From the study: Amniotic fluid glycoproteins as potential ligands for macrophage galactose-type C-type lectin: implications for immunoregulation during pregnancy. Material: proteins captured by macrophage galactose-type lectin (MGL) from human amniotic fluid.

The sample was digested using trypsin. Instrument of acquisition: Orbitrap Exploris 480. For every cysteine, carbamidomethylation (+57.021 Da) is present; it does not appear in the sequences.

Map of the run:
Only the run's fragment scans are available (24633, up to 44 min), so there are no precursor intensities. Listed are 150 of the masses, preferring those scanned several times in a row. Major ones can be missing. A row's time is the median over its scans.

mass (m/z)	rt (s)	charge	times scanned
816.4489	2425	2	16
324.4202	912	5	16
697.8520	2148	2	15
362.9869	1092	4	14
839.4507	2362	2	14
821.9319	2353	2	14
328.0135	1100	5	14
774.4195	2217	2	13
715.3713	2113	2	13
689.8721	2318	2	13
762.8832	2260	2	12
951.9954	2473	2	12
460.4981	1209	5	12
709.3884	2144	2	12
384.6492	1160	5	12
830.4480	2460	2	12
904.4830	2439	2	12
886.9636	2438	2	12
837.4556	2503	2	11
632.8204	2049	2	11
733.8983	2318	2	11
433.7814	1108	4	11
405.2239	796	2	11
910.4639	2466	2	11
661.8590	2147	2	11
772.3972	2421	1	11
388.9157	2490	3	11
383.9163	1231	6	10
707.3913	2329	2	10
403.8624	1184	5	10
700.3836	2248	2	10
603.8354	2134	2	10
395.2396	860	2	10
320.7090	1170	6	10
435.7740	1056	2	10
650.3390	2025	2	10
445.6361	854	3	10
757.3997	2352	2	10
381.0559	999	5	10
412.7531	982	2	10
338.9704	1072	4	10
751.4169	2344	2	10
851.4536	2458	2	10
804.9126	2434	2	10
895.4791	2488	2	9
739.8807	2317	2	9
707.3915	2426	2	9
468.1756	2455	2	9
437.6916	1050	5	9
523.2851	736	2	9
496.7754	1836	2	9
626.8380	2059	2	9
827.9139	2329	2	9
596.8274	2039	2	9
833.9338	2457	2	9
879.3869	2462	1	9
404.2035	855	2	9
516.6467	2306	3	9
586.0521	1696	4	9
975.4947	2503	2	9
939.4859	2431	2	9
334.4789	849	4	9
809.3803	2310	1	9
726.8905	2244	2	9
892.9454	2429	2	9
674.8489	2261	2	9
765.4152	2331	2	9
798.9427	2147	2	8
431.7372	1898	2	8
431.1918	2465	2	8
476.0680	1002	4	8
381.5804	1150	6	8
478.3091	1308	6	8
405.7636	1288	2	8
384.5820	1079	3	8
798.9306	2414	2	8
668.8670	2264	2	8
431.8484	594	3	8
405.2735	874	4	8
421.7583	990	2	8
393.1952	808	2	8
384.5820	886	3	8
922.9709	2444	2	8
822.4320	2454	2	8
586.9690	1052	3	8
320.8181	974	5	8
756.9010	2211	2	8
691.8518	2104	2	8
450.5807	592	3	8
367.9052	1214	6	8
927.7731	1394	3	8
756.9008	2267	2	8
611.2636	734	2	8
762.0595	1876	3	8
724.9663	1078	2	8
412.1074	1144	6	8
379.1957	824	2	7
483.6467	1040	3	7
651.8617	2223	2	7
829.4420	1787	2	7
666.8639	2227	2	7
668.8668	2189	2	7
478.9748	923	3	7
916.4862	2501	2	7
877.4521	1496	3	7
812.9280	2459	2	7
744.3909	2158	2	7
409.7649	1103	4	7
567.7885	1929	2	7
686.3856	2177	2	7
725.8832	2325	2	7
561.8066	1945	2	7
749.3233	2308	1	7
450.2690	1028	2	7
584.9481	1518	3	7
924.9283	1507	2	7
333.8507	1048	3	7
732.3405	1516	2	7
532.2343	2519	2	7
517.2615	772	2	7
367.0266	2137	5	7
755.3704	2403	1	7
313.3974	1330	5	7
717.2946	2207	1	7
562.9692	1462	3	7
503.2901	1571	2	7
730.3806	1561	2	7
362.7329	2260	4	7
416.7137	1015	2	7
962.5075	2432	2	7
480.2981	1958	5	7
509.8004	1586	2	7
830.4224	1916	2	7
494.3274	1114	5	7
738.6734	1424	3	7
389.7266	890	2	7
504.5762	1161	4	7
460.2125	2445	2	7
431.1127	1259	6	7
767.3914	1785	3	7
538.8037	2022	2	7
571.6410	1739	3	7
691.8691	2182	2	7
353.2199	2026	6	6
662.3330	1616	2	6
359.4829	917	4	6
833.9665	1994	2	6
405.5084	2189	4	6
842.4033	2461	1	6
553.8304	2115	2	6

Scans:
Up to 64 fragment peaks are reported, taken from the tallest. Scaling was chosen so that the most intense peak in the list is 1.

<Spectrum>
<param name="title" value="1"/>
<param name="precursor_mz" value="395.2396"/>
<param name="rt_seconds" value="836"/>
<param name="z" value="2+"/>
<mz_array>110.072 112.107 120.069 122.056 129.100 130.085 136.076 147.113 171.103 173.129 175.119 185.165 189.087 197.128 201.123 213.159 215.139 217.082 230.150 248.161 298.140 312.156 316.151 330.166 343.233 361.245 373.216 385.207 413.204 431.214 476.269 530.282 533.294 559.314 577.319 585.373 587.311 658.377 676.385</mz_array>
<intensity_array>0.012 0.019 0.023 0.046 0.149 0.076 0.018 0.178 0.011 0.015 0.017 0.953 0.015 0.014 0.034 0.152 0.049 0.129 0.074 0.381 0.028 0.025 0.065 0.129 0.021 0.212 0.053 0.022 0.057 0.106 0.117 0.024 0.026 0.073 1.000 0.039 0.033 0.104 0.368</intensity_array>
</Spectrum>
Peak labels: 147.113 y1 +K | 248.161 y2 +T | 361.245 y3 +L | 476.269 y4 +D | 577.319 y5 +T | 676.385 y6 +V | 213.159 b2 +LV | 130.085 y1-NH3 | 230.150 y2-H2O | 343.233 y3-H2O | 559.314 y5-H2O | 658.377 y6-H2O | 185.165 a2 | 173.129 internal VT-CO | 189.087 internal TD-CO | 197.128 internal LT-H2O | 201.123 internal VT | 215.139 internal LT | 217.082 internal TD | 298.140 internal VTD-H2O | 312.156 internal TDL-H2O | 316.151 internal VTD | 330.166 internal TDL | 431.214 internal TDLT
First choice: LVTDLTK, 99%
Source protein: Albumin (ALB, P02768)

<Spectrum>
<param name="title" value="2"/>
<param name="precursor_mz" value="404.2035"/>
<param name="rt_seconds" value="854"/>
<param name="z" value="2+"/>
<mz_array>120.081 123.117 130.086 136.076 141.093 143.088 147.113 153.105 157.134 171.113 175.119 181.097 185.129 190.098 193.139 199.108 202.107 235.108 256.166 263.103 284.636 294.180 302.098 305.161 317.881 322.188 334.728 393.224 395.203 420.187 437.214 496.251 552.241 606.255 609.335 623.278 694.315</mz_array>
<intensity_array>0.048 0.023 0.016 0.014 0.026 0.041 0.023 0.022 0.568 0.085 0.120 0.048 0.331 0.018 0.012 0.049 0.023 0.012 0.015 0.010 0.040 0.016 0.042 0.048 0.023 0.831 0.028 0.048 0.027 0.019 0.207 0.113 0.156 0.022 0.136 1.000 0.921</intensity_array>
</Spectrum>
Peak labels: 175.119 y1 +R | 322.188 y2 +F | 437.214 y3 +D | 552.241 y4 +D | 623.278 y5 +A | 694.315 y6 +A | 185.129 b2 +LA | 256.166 b3 +A | 305.161 y2-NH3 | 420.187 y3-NH3 | 606.255 y5-NH3 | 157.134 a2 | 235.108 internal DF-CO | 263.103 internal DF | 302.098 internal ADD | 120.081 imm F
First choice: LAADDFR, 99%
Source protein: Keratin, type I cytoskeletal 10 (KRT10, P13645) (or a close relative), a common contaminant

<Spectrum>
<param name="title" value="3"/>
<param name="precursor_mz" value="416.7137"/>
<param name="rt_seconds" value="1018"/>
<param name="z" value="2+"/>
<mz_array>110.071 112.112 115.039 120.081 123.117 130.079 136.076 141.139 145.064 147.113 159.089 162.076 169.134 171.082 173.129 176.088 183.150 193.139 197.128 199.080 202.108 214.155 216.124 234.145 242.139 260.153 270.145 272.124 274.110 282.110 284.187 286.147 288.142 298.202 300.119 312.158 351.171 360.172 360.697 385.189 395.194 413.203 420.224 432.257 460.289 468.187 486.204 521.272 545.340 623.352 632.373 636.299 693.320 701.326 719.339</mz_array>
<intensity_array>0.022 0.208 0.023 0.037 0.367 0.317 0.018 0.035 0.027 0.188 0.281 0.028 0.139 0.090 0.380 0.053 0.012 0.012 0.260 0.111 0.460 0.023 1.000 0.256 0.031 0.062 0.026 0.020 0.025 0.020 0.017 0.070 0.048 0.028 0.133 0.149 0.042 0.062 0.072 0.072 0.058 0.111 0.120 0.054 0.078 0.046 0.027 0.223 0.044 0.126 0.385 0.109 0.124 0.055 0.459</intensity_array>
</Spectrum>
Peak labels: 147.113 y1 +K | 234.145 y2 +S | 420.224 y3 +W | 521.272 y4 +T | 636.299 y5 +D | 693.320 y6 +G | 197.128 b2 +[+26.0157]-IG | 312.158 b3 +D | 413.203 b4 +T | 395.194 b4-H2O | 112.112 a1 | 169.134 a2
First choice: [+26.0157]-IGDTWSK, 55%
Source protein: Fibronectin (FN1, P02751), if the peptide is right

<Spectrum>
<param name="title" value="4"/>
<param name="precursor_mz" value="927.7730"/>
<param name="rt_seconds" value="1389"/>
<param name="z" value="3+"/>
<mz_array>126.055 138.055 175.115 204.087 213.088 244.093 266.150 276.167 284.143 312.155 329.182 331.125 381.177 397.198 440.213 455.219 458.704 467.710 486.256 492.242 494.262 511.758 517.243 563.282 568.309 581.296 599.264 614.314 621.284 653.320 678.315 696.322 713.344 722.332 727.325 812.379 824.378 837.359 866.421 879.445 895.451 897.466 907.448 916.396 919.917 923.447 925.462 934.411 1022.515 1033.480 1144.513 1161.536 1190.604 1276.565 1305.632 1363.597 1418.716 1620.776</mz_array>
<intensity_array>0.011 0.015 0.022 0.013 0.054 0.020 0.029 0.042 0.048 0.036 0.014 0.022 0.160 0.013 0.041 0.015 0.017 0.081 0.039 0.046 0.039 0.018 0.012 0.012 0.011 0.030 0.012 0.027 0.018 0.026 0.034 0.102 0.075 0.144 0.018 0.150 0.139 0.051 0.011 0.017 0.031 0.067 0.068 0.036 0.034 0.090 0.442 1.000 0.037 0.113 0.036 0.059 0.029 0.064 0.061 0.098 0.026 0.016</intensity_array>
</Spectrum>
Peak labels: 276.167 y2 +TR | 492.242 y4 +SE | 621.284 y5 +E | 722.332 y6 +T | 837.359 y7 +D | 934.411 y8 +P | 467.710 y8 2+ | 1033.480 y9 +V | 517.243 y9 2+ | 1161.536 y10 +Q | 1276.565 y11 +D | 1363.597 y12 +S | 213.088 b2 +[+26.0157]-EG | 312.155 b3 +V | 440.213 b4 +Q | 568.309 b5 +K | 812.379 b7 +ED | 925.462 b8 +I | 1022.515 b9 +P | 511.758 b9 2+ | 1190.604 b11 +PA | 1305.632 b12 +D | 653.320 b12 2+ | 1418.716 b13 +L | 1620.776 b15 +SD | 916.396 y8-H2O | 458.704 y8-H2O 2+ | 1144.513 y10-NH3 | 919.917 y17-H2O 2+ | 907.448 b8-H2O | 897.466 a8 | 244.093 internal DQ | 266.150 internal PPA | 331.125 internal SDQ | 381.177 internal PPAD | 486.256 internal KEDI | 494.262 internal PPADL | 581.296 internal PPADLS | 599.264 internal PADLSD
First choice: [+26.0157]-EGVQKEDIPPADLSDQVPDTESETR, 85%
Source protein: Complement C3 (C3, P01024)

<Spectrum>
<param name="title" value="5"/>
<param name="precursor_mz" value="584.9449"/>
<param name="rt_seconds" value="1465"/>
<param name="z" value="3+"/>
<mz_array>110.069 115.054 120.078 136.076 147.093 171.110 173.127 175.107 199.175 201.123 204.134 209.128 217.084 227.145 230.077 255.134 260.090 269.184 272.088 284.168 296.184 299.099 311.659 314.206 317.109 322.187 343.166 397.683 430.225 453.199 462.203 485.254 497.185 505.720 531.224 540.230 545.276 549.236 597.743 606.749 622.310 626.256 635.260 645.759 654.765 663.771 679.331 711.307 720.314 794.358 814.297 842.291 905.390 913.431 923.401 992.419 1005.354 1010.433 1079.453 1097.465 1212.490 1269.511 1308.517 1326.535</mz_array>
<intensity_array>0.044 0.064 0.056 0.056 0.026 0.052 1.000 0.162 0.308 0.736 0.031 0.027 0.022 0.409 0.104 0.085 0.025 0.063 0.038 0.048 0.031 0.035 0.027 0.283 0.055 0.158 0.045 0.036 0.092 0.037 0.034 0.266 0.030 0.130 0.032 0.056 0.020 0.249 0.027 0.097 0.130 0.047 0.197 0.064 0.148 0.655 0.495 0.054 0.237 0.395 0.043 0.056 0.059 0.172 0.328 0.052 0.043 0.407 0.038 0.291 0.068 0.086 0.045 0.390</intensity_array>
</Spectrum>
Peak labels: 322.187 y2 +FR | 485.254 y3 +Y | 622.310 y4 +H | 311.659 y4 2+ | 679.331 y5 +G | 794.358 y6 +D | 397.683 y6 2+ | 923.401 y7 +E | 462.203 y7 2+ | 1010.433 y8 +S | 505.720 y8 2+ | 1097.465 y9 +S | 549.236 y9 2+ | 1212.490 y10 +D | 606.749 y10 2+ | 1269.511 y11 +G | 635.260 y11 2+ | 1326.535 y12 +G | 663.771 y12 2+ | 720.314 y13 2+ +L | 201.123 b2 +SL | 314.206 b3 +L | 905.390 y7-H2O | 453.199 y7-H2O 2+ | 992.419 y8-H2O | 1079.453 y9-H2O | 540.230 y9-H2O 2+ | 597.743 y10-H2O 2+ | 626.256 y11-H2O 2+ | 1308.517 y12-H2O | 654.765 y12-H2O 2+ | 711.307 y13-H2O 2+ | 173.127 a2 | 217.084 internal SE | 230.077 internal GGD | 317.109 internal GGDS | 110.069 imm H | 136.076 imm Y
First choice: SLLLGGDSSEDGHYFR, 99%
Source protein: Pappalysin-2 (PAPPA2, Q9BXP8)

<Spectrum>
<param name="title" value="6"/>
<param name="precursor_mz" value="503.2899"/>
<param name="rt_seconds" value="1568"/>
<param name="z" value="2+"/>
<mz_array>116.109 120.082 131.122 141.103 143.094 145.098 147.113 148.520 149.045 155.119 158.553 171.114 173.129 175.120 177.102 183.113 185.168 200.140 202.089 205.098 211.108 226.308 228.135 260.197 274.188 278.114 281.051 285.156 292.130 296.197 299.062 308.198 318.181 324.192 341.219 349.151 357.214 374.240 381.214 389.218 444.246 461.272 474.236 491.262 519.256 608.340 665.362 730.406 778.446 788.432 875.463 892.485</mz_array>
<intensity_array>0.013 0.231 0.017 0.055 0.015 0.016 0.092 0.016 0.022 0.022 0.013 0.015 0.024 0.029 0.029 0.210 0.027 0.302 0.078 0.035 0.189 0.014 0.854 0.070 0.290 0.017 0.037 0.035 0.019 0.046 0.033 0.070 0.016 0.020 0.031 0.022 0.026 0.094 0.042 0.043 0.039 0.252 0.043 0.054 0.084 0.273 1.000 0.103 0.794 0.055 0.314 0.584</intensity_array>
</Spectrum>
Peak labels: 147.113 y1 +K | 260.197 y2 +L | 374.240 y3 +N | 461.272 y4 +S | 608.340 y5 +F | 665.362 y6 +G | 778.446 y7 +L | 892.485 y8 +N | 228.135 b2 +IN | 341.219 b3 +L | 357.214 y3-NH3 | 444.246 y4-NH3 | 875.463 y8-NH3 | 211.108 b2-NH3 | 324.192 b3-NH3 | 381.214 b4-NH3 | 200.140 a2 | 171.114 internal LG | 177.102 internal GF-CO | 205.098 internal GF | 285.156 internal NLG | 292.130 internal GFS | 318.181 internal LGF | 349.151 internal FSN | 120.082 imm F
First choice: INLGFSNLK, 99%
Source protein: Scavenger receptor cysteine-rich domain-containing protein DMBT1 (DMBT1, Q9UGM3)

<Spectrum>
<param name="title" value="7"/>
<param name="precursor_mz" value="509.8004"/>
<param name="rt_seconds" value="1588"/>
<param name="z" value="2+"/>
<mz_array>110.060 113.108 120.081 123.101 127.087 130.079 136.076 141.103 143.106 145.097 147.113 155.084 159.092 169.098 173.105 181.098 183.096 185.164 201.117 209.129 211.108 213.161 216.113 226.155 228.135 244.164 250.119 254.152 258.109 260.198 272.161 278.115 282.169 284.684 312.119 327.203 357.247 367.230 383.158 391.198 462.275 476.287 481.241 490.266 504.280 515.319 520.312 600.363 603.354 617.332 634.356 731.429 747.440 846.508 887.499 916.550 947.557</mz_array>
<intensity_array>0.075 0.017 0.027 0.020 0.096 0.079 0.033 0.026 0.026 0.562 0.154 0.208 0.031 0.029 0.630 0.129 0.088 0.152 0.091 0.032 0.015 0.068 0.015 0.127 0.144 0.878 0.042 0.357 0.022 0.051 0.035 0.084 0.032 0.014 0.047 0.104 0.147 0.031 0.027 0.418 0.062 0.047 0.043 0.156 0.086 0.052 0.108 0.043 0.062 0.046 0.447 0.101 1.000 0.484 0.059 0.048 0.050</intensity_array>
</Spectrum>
Peak labels: 147.113 y1 +K | 244.164 y2 +P | 357.247 y3 +L | 520.312 y4 +Y | 634.356 y5 +N | 747.440 y6 +L | 846.508 y7 +V | 947.557 y8 +T | 272.161 b3 +ATV | 226.155 y2-H2O | 617.332 y5-NH3 | 155.084 b2-H2O | 254.152 b3-H2O | 367.230 b4-H2O | 145.097 a2 | 185.164 internal VL-CO | 213.161 internal VL | 228.135 internal LN | 250.119 internal NY-CO | 278.115 internal NY | 327.203 internal VLN | 391.198 internal LNY | 490.266 internal VLNY | 504.280 internal LNYL | 136.076 imm Y
First choice: ATVLNYLPK, 99%
Source protein: Alpha-2-macroglobulin (A2M, P01023) (or a close relative)

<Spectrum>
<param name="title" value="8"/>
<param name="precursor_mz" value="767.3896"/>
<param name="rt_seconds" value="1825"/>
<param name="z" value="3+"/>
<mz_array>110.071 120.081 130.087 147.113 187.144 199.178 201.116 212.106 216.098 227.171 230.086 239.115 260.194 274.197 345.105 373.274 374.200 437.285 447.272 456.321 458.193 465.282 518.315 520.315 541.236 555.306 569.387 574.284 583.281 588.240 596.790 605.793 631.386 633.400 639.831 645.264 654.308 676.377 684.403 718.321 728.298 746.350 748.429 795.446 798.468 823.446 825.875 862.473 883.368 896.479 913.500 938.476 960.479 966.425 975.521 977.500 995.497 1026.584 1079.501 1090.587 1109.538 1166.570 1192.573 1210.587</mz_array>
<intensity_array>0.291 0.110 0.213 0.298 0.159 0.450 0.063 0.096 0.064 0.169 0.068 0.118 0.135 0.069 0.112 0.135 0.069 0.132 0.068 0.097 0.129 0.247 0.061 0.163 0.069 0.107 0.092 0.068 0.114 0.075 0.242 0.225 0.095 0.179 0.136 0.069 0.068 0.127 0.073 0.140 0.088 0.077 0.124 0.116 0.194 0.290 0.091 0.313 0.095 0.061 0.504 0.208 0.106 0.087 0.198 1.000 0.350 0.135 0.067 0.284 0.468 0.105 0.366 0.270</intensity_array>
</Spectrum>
Peak labels: 147.113 y1 +K | 260.194 y2 +I | 187.144 y3 2+ +L | 520.315 y4 +M[+15.9949] | 633.400 y5 +I | 748.429 y6 +D | 862.473 y7 +N | 977.500 y8 +D | 1090.587 y9 +L | 465.282 b4 | 676.377 b6 +PN | 823.446 b7 +F | 938.476 b8 +N[+0.9840] | 995.497 b9 +G | 1109.538 b10 +N | 1210.587 b11 +T | 605.793 b11 2+ | 130.087 y1-NH3 | 456.321 y4-CH4SO | 798.468 y7-CH4SO | 913.500 y8-CH4SO | 960.479 y8-NH3 | 1026.584 y9-CH4SO | 447.272 b4-H2O | 1192.573 b11-H2O | 596.790 b11-H2O 2+ | 825.875 b15-NH3 2+ | 199.178 a2 | 437.285 a4 | 795.446 a7 | 216.098 internal NT | 239.115 internal TH | 345.105 internal DND | 645.264 internal PNFN[+0.9840]GN | 110.071 imm H | 120.081 imm F
First choice: IITHPNFN[+0.9840]GNTLDNDIM[+15.9949]LIK, 99%
Source protein: Trypsin (P00761, Sus scrofa), a common contaminant

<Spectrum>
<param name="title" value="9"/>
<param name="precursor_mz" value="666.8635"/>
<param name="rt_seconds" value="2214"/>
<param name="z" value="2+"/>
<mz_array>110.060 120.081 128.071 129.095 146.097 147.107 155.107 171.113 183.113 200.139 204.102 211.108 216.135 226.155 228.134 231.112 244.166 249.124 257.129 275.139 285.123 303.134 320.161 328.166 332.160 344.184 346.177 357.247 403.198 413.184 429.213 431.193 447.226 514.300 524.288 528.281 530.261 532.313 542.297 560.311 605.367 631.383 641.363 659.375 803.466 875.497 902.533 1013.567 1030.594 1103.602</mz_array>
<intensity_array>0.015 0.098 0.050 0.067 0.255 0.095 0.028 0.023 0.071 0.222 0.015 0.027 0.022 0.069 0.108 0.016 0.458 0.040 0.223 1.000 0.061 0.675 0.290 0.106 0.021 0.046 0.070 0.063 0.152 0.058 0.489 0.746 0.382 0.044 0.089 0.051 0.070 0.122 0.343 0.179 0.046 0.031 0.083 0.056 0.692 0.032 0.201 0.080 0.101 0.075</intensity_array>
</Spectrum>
Peak labels: 244.166 y2 +PK | 357.247 y3 +I | 605.367 y5 +FT | 803.466 y7 +PT | 902.533 y8 +V | 1030.594 y9 +Q | 303.134 b2 +[+26.0157]-EF | 431.193 b3 +Q | 530.261 b4 +V | 226.155 y2-H2O | 1013.567 y9-NH3 | 285.123 b2-H2O | 413.184 b3-H2O | 128.071 a1 | 275.139 a2 | 403.198 a3 | 200.139 internal QV-CO | 228.134 internal QV | 231.112 internal TF-H2O | 249.124 internal TF | 328.166 internal PTF-H2O | 346.177 internal PTF | 447.226 internal PTFT | 560.311 internal PTFTI | 120.081 imm F
First choice: [+26.0157]-EFQVPTFTIPK, 85%
Source protein: Apolipoprotein B-100 (APOB, P04114)

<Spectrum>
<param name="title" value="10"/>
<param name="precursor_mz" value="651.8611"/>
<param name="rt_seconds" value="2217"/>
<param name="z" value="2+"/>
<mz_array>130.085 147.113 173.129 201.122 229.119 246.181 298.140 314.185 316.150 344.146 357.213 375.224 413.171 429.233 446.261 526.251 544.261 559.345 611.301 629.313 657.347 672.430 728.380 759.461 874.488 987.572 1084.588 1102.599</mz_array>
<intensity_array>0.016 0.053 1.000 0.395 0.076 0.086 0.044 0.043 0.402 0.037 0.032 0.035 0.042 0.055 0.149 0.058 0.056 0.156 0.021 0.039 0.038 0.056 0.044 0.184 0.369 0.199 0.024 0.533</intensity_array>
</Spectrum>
Peak labels: 147.113 y1 +K | 246.181 y2 +V | 375.224 y3 +E | 446.261 y4 +A | 559.345 y5 +I | 672.430 y6 +I | 759.461 y7 +S | 874.488 y8 +D | 987.572 y9 +L | 1102.599 y10 +D | 201.122 b2 +SL | 316.150 b3 +D | 429.233 b4 +L | 544.261 b5 +D | 130.085 y1-NH3 | 357.213 y3-H2O | 1084.588 y10-H2O | 298.140 b3-H2O | 526.251 b5-H2O | 173.129 a2 | 229.119 internal LD | 344.146 internal DLD
First choice: SLDLDSIIAEVK, 99%
Source protein: Keratin, type II cytoskeletal 1 (KRT1, P04264) (or a close relative), a common contaminant

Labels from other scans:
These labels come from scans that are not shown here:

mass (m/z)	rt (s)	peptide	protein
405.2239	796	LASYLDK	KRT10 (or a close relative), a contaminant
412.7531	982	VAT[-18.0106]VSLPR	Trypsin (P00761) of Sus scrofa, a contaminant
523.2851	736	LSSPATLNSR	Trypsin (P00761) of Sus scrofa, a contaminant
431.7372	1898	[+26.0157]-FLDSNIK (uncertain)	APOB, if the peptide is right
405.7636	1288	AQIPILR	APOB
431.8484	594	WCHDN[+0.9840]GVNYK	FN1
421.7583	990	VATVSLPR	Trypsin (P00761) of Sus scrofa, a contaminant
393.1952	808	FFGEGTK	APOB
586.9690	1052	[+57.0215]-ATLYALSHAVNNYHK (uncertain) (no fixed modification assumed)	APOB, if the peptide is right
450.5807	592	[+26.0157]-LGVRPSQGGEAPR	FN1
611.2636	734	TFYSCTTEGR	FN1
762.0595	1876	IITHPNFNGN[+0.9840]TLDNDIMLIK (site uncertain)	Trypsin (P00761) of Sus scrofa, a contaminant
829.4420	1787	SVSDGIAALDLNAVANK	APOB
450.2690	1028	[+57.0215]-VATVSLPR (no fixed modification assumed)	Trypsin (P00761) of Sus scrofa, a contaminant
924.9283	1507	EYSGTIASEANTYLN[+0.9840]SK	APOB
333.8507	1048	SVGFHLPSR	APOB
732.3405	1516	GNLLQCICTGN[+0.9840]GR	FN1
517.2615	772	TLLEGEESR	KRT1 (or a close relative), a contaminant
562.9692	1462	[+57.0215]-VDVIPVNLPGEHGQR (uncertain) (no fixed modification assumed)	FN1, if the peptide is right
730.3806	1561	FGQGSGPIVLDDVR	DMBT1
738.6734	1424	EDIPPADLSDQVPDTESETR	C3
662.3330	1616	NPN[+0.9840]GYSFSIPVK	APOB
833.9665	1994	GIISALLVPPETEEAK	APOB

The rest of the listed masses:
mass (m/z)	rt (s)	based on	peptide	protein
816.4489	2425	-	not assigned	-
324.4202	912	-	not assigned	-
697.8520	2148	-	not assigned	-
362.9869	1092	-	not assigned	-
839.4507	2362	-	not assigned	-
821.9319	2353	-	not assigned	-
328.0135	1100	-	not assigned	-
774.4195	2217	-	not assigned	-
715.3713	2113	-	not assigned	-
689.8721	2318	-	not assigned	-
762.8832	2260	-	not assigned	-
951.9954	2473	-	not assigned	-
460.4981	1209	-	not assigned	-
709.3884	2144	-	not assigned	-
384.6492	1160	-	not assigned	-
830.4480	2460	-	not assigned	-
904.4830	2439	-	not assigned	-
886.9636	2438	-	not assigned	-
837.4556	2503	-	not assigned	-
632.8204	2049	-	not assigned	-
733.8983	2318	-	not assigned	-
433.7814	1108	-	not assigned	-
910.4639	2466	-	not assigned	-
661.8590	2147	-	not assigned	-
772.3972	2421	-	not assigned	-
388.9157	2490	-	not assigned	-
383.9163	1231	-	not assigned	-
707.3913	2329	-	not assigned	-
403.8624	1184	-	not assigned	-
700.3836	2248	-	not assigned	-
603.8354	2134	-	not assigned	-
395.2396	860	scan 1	LVTDLTK	ALB
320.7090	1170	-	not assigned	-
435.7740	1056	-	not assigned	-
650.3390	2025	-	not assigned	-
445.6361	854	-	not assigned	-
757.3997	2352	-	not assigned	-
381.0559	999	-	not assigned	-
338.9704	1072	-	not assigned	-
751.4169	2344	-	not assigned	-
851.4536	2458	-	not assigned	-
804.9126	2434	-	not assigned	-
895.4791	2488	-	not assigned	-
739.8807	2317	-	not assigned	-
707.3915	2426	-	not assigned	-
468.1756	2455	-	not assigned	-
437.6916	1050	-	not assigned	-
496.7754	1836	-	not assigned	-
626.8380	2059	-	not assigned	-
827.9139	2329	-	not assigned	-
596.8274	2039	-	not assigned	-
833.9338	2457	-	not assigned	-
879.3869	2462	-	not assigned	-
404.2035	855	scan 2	LAADDFR	KRT10 (or a close relative), a contaminant
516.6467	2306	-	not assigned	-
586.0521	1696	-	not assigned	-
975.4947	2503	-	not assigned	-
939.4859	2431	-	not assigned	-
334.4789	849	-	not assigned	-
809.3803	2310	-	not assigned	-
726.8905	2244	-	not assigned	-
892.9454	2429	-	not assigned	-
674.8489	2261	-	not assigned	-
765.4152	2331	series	likely an ethoxylated polymer, in a series 44.026 Da apart in neutral mass	-
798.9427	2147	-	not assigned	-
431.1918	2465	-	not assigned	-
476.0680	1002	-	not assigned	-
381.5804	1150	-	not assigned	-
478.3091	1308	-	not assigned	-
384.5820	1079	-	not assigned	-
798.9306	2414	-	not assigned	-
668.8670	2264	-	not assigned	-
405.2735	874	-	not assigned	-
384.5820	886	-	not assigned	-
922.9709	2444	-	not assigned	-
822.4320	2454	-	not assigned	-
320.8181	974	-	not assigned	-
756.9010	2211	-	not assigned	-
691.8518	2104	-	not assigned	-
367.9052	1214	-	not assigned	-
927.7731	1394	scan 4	[+26.0157]-EGVQKEDIPPADLSDQVPDTESETR	C3
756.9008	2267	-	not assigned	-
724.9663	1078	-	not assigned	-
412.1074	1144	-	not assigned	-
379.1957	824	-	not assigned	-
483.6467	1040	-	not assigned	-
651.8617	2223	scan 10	SLDLDSIIAEVK	KRT1 (or a close relative), a contaminant
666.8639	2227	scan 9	[+26.0157]-EFQVPTFTIPK	APOB
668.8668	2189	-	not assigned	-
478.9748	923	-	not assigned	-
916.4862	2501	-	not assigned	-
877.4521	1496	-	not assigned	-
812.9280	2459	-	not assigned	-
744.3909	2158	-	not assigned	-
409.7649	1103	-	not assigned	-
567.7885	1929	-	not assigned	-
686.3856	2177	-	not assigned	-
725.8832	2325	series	likely an ethoxylated polymer, in a series 44.026 Da apart in neutral mass	-
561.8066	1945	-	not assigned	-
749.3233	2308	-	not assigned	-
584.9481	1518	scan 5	SLLLGGDSSEDGHYFR	PAPPA2
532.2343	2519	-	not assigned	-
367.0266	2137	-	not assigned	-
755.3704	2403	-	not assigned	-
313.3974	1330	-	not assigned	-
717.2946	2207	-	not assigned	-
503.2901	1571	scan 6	INLGFSNLK	DMBT1
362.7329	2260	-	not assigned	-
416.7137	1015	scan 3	[+26.0157]-IGDTWSK (uncertain)	FN1, if the peptide is right
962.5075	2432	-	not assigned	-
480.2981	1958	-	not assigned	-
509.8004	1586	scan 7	ATVLNYLPK	A2M (or a close relative)
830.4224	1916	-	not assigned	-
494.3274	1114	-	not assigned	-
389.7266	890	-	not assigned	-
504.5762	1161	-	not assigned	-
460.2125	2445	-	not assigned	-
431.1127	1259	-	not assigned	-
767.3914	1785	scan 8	IITHPNFN[+0.9840]GNTLDNDIM[+15.9949]LIK	Trypsin (P00761) of Sus scrofa, a contaminant
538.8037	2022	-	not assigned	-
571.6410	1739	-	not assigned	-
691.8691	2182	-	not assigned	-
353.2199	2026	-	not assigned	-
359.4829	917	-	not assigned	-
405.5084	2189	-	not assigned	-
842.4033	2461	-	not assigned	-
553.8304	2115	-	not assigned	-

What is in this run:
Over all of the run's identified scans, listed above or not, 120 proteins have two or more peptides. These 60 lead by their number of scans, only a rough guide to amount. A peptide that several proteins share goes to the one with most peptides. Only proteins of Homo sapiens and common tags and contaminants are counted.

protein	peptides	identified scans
Apolipoprotein B-100 (APOB, P04114)	393	1816
Fibronectin (FN1, P02751)	174	837
Albumin (ALB, P02768)	82	392
Keratin, type II cytoskeletal 1 (KRT1, P04264), a common contaminant	66	334
Complement C3 (C3, P01024)	88	296
Alpha-2-macroglobulin (A2M, P01023)	72	257
Scavenger receptor cysteine-rich domain-containing protein DMBT1 (DMBT1, Q9UGM3)	31	210
Keratin, type I cytoskeletal 10 (KRT10, P13645), a common contaminant	48	194
Serotransferrin (TF, P02787)	44	140
Keratin, type I cytoskeletal 9 (KRT9, P35527), a common contaminant	41	140
Inter-alpha-trypsin inhibitor heavy chain H2 (ITIH2, P19823)	34	133
Keratin, type II cytoskeletal 2 epidermal (KRT2, P35908), a common contaminant	45	132
Trypsin (P00761, Sus scrofa), a common contaminant	24	131
Complement C4-B (C4B, P0C0L5)	37	97
Pappalysin-2 (PAPPA2, Q9BXP8)	44	93
Inter-alpha-trypsin inhibitor heavy chain H1 (ITIH1, P19827)	26	93
Pregnancy zone protein (PZP, P20742)	34	76
Immunoglobulin gamma-1 heavy chain (P0DOX5)	14	54
Complement factor H (CFH, P08603)	26	51
von Willebrand factor (VWF, P04275)	33	50
Keratin, type II cytoskeletal 5 (KRT5, P13647), a common contaminant	25	48
Mucin-5B (MUC5B, Q9HC84)	37	47
Vascular endothelial growth factor receptor 1 (FLT1, P17948)	24	44
Keratin, type I cytoskeletal 14 (KRT14, P02533), a common contaminant	23	42
Alpha-1-antitrypsin (SERPINA1, P01009)	16	41
Ceruloplasmin (CP, P00450)	19	37
FRAS1-related extracellular matrix protein 2 (FREM2, Q5SZK8)	25	32
Pappalysin-1 (PAPPA, Q13219)	21	28
Apolipoprotein(a) (LPA, P08519)	17	27
Galectin-3-binding protein (LGALS3BP, Q08380)	11	26
Immunoglobulin heavy constant mu (IGHM, P01871)	13	23
Protein AMBP (AMBP, P02760)	9	23
Plasminogen (PLG, P00747)	16	19
Keratin, type I cytoskeletal 16 (KRT16, P08779), a common contaminant	13	19
Hornerin (HRNR, Q86YZ3), a common contaminant	9	19
Plasma protease C1 inhibitor (SERPING1, P05155)	7	19
Keratin, type II cytoskeletal 6A (KRT6A, P02538), a common contaminant	12	18
Immunoglobulin heavy constant gamma 2 (IGHG2, P01859)	7	17
Immunoglobulin kappa light chain (P0DOX7) (or a close relative)	4	16
Tenascin-X (TNXB, P22105)	15	15
Desmoplakin (DSP, P15924)	12	12
Keratin, type II cytoskeletal 1b (KRT77, Q7Z794), a common contaminant	8	11
Immunoglobulin heavy constant alpha 1 (IGHA1, P01876)	5	11
Desmoglein-1 (DSG1, Q02413), a common contaminant	5	11
Apolipoprotein A-I (APOA1, P02647)	8	10
Bone marrow proteoglycan (PRG2, P13727)	6	10
Immunoglobulin lambda-1 light chain (P0DOX8) (or a close relative)	3	10
Cubilin (CUBN, O60494)	9	9
Isthmin-2 (ISM2, Q6H9L7)	8	9
Hemopexin (HPX, P02790)	8	9
Mucin-5AC (MUC5AC, P98088)	7	9
Kininogen-1 (KNG1, P01042)	6	9
Vitronectin (VTN, P04004)	5	9
Immunoglobulin lambda constant 2 (IGLC2, P0DOY2) (or a close relative)	3	9
Basement membrane-specific heparan sulfate proteoglycan core protein (HSPG2, P98160)	8	8
Tenascin (TNC, P24821)	8	8
Gelsolin (GSN, P06396)	6	8
Keratin, type II cytoskeletal 78 (KRT78, Q8N1N4), a common contaminant	6	7
Diamine oxidase [copper-containing] (AOC1, P19801)	6	7
Keratin, type I cytoskeletal 17 (KRT17, Q04695), a common contaminant	6	7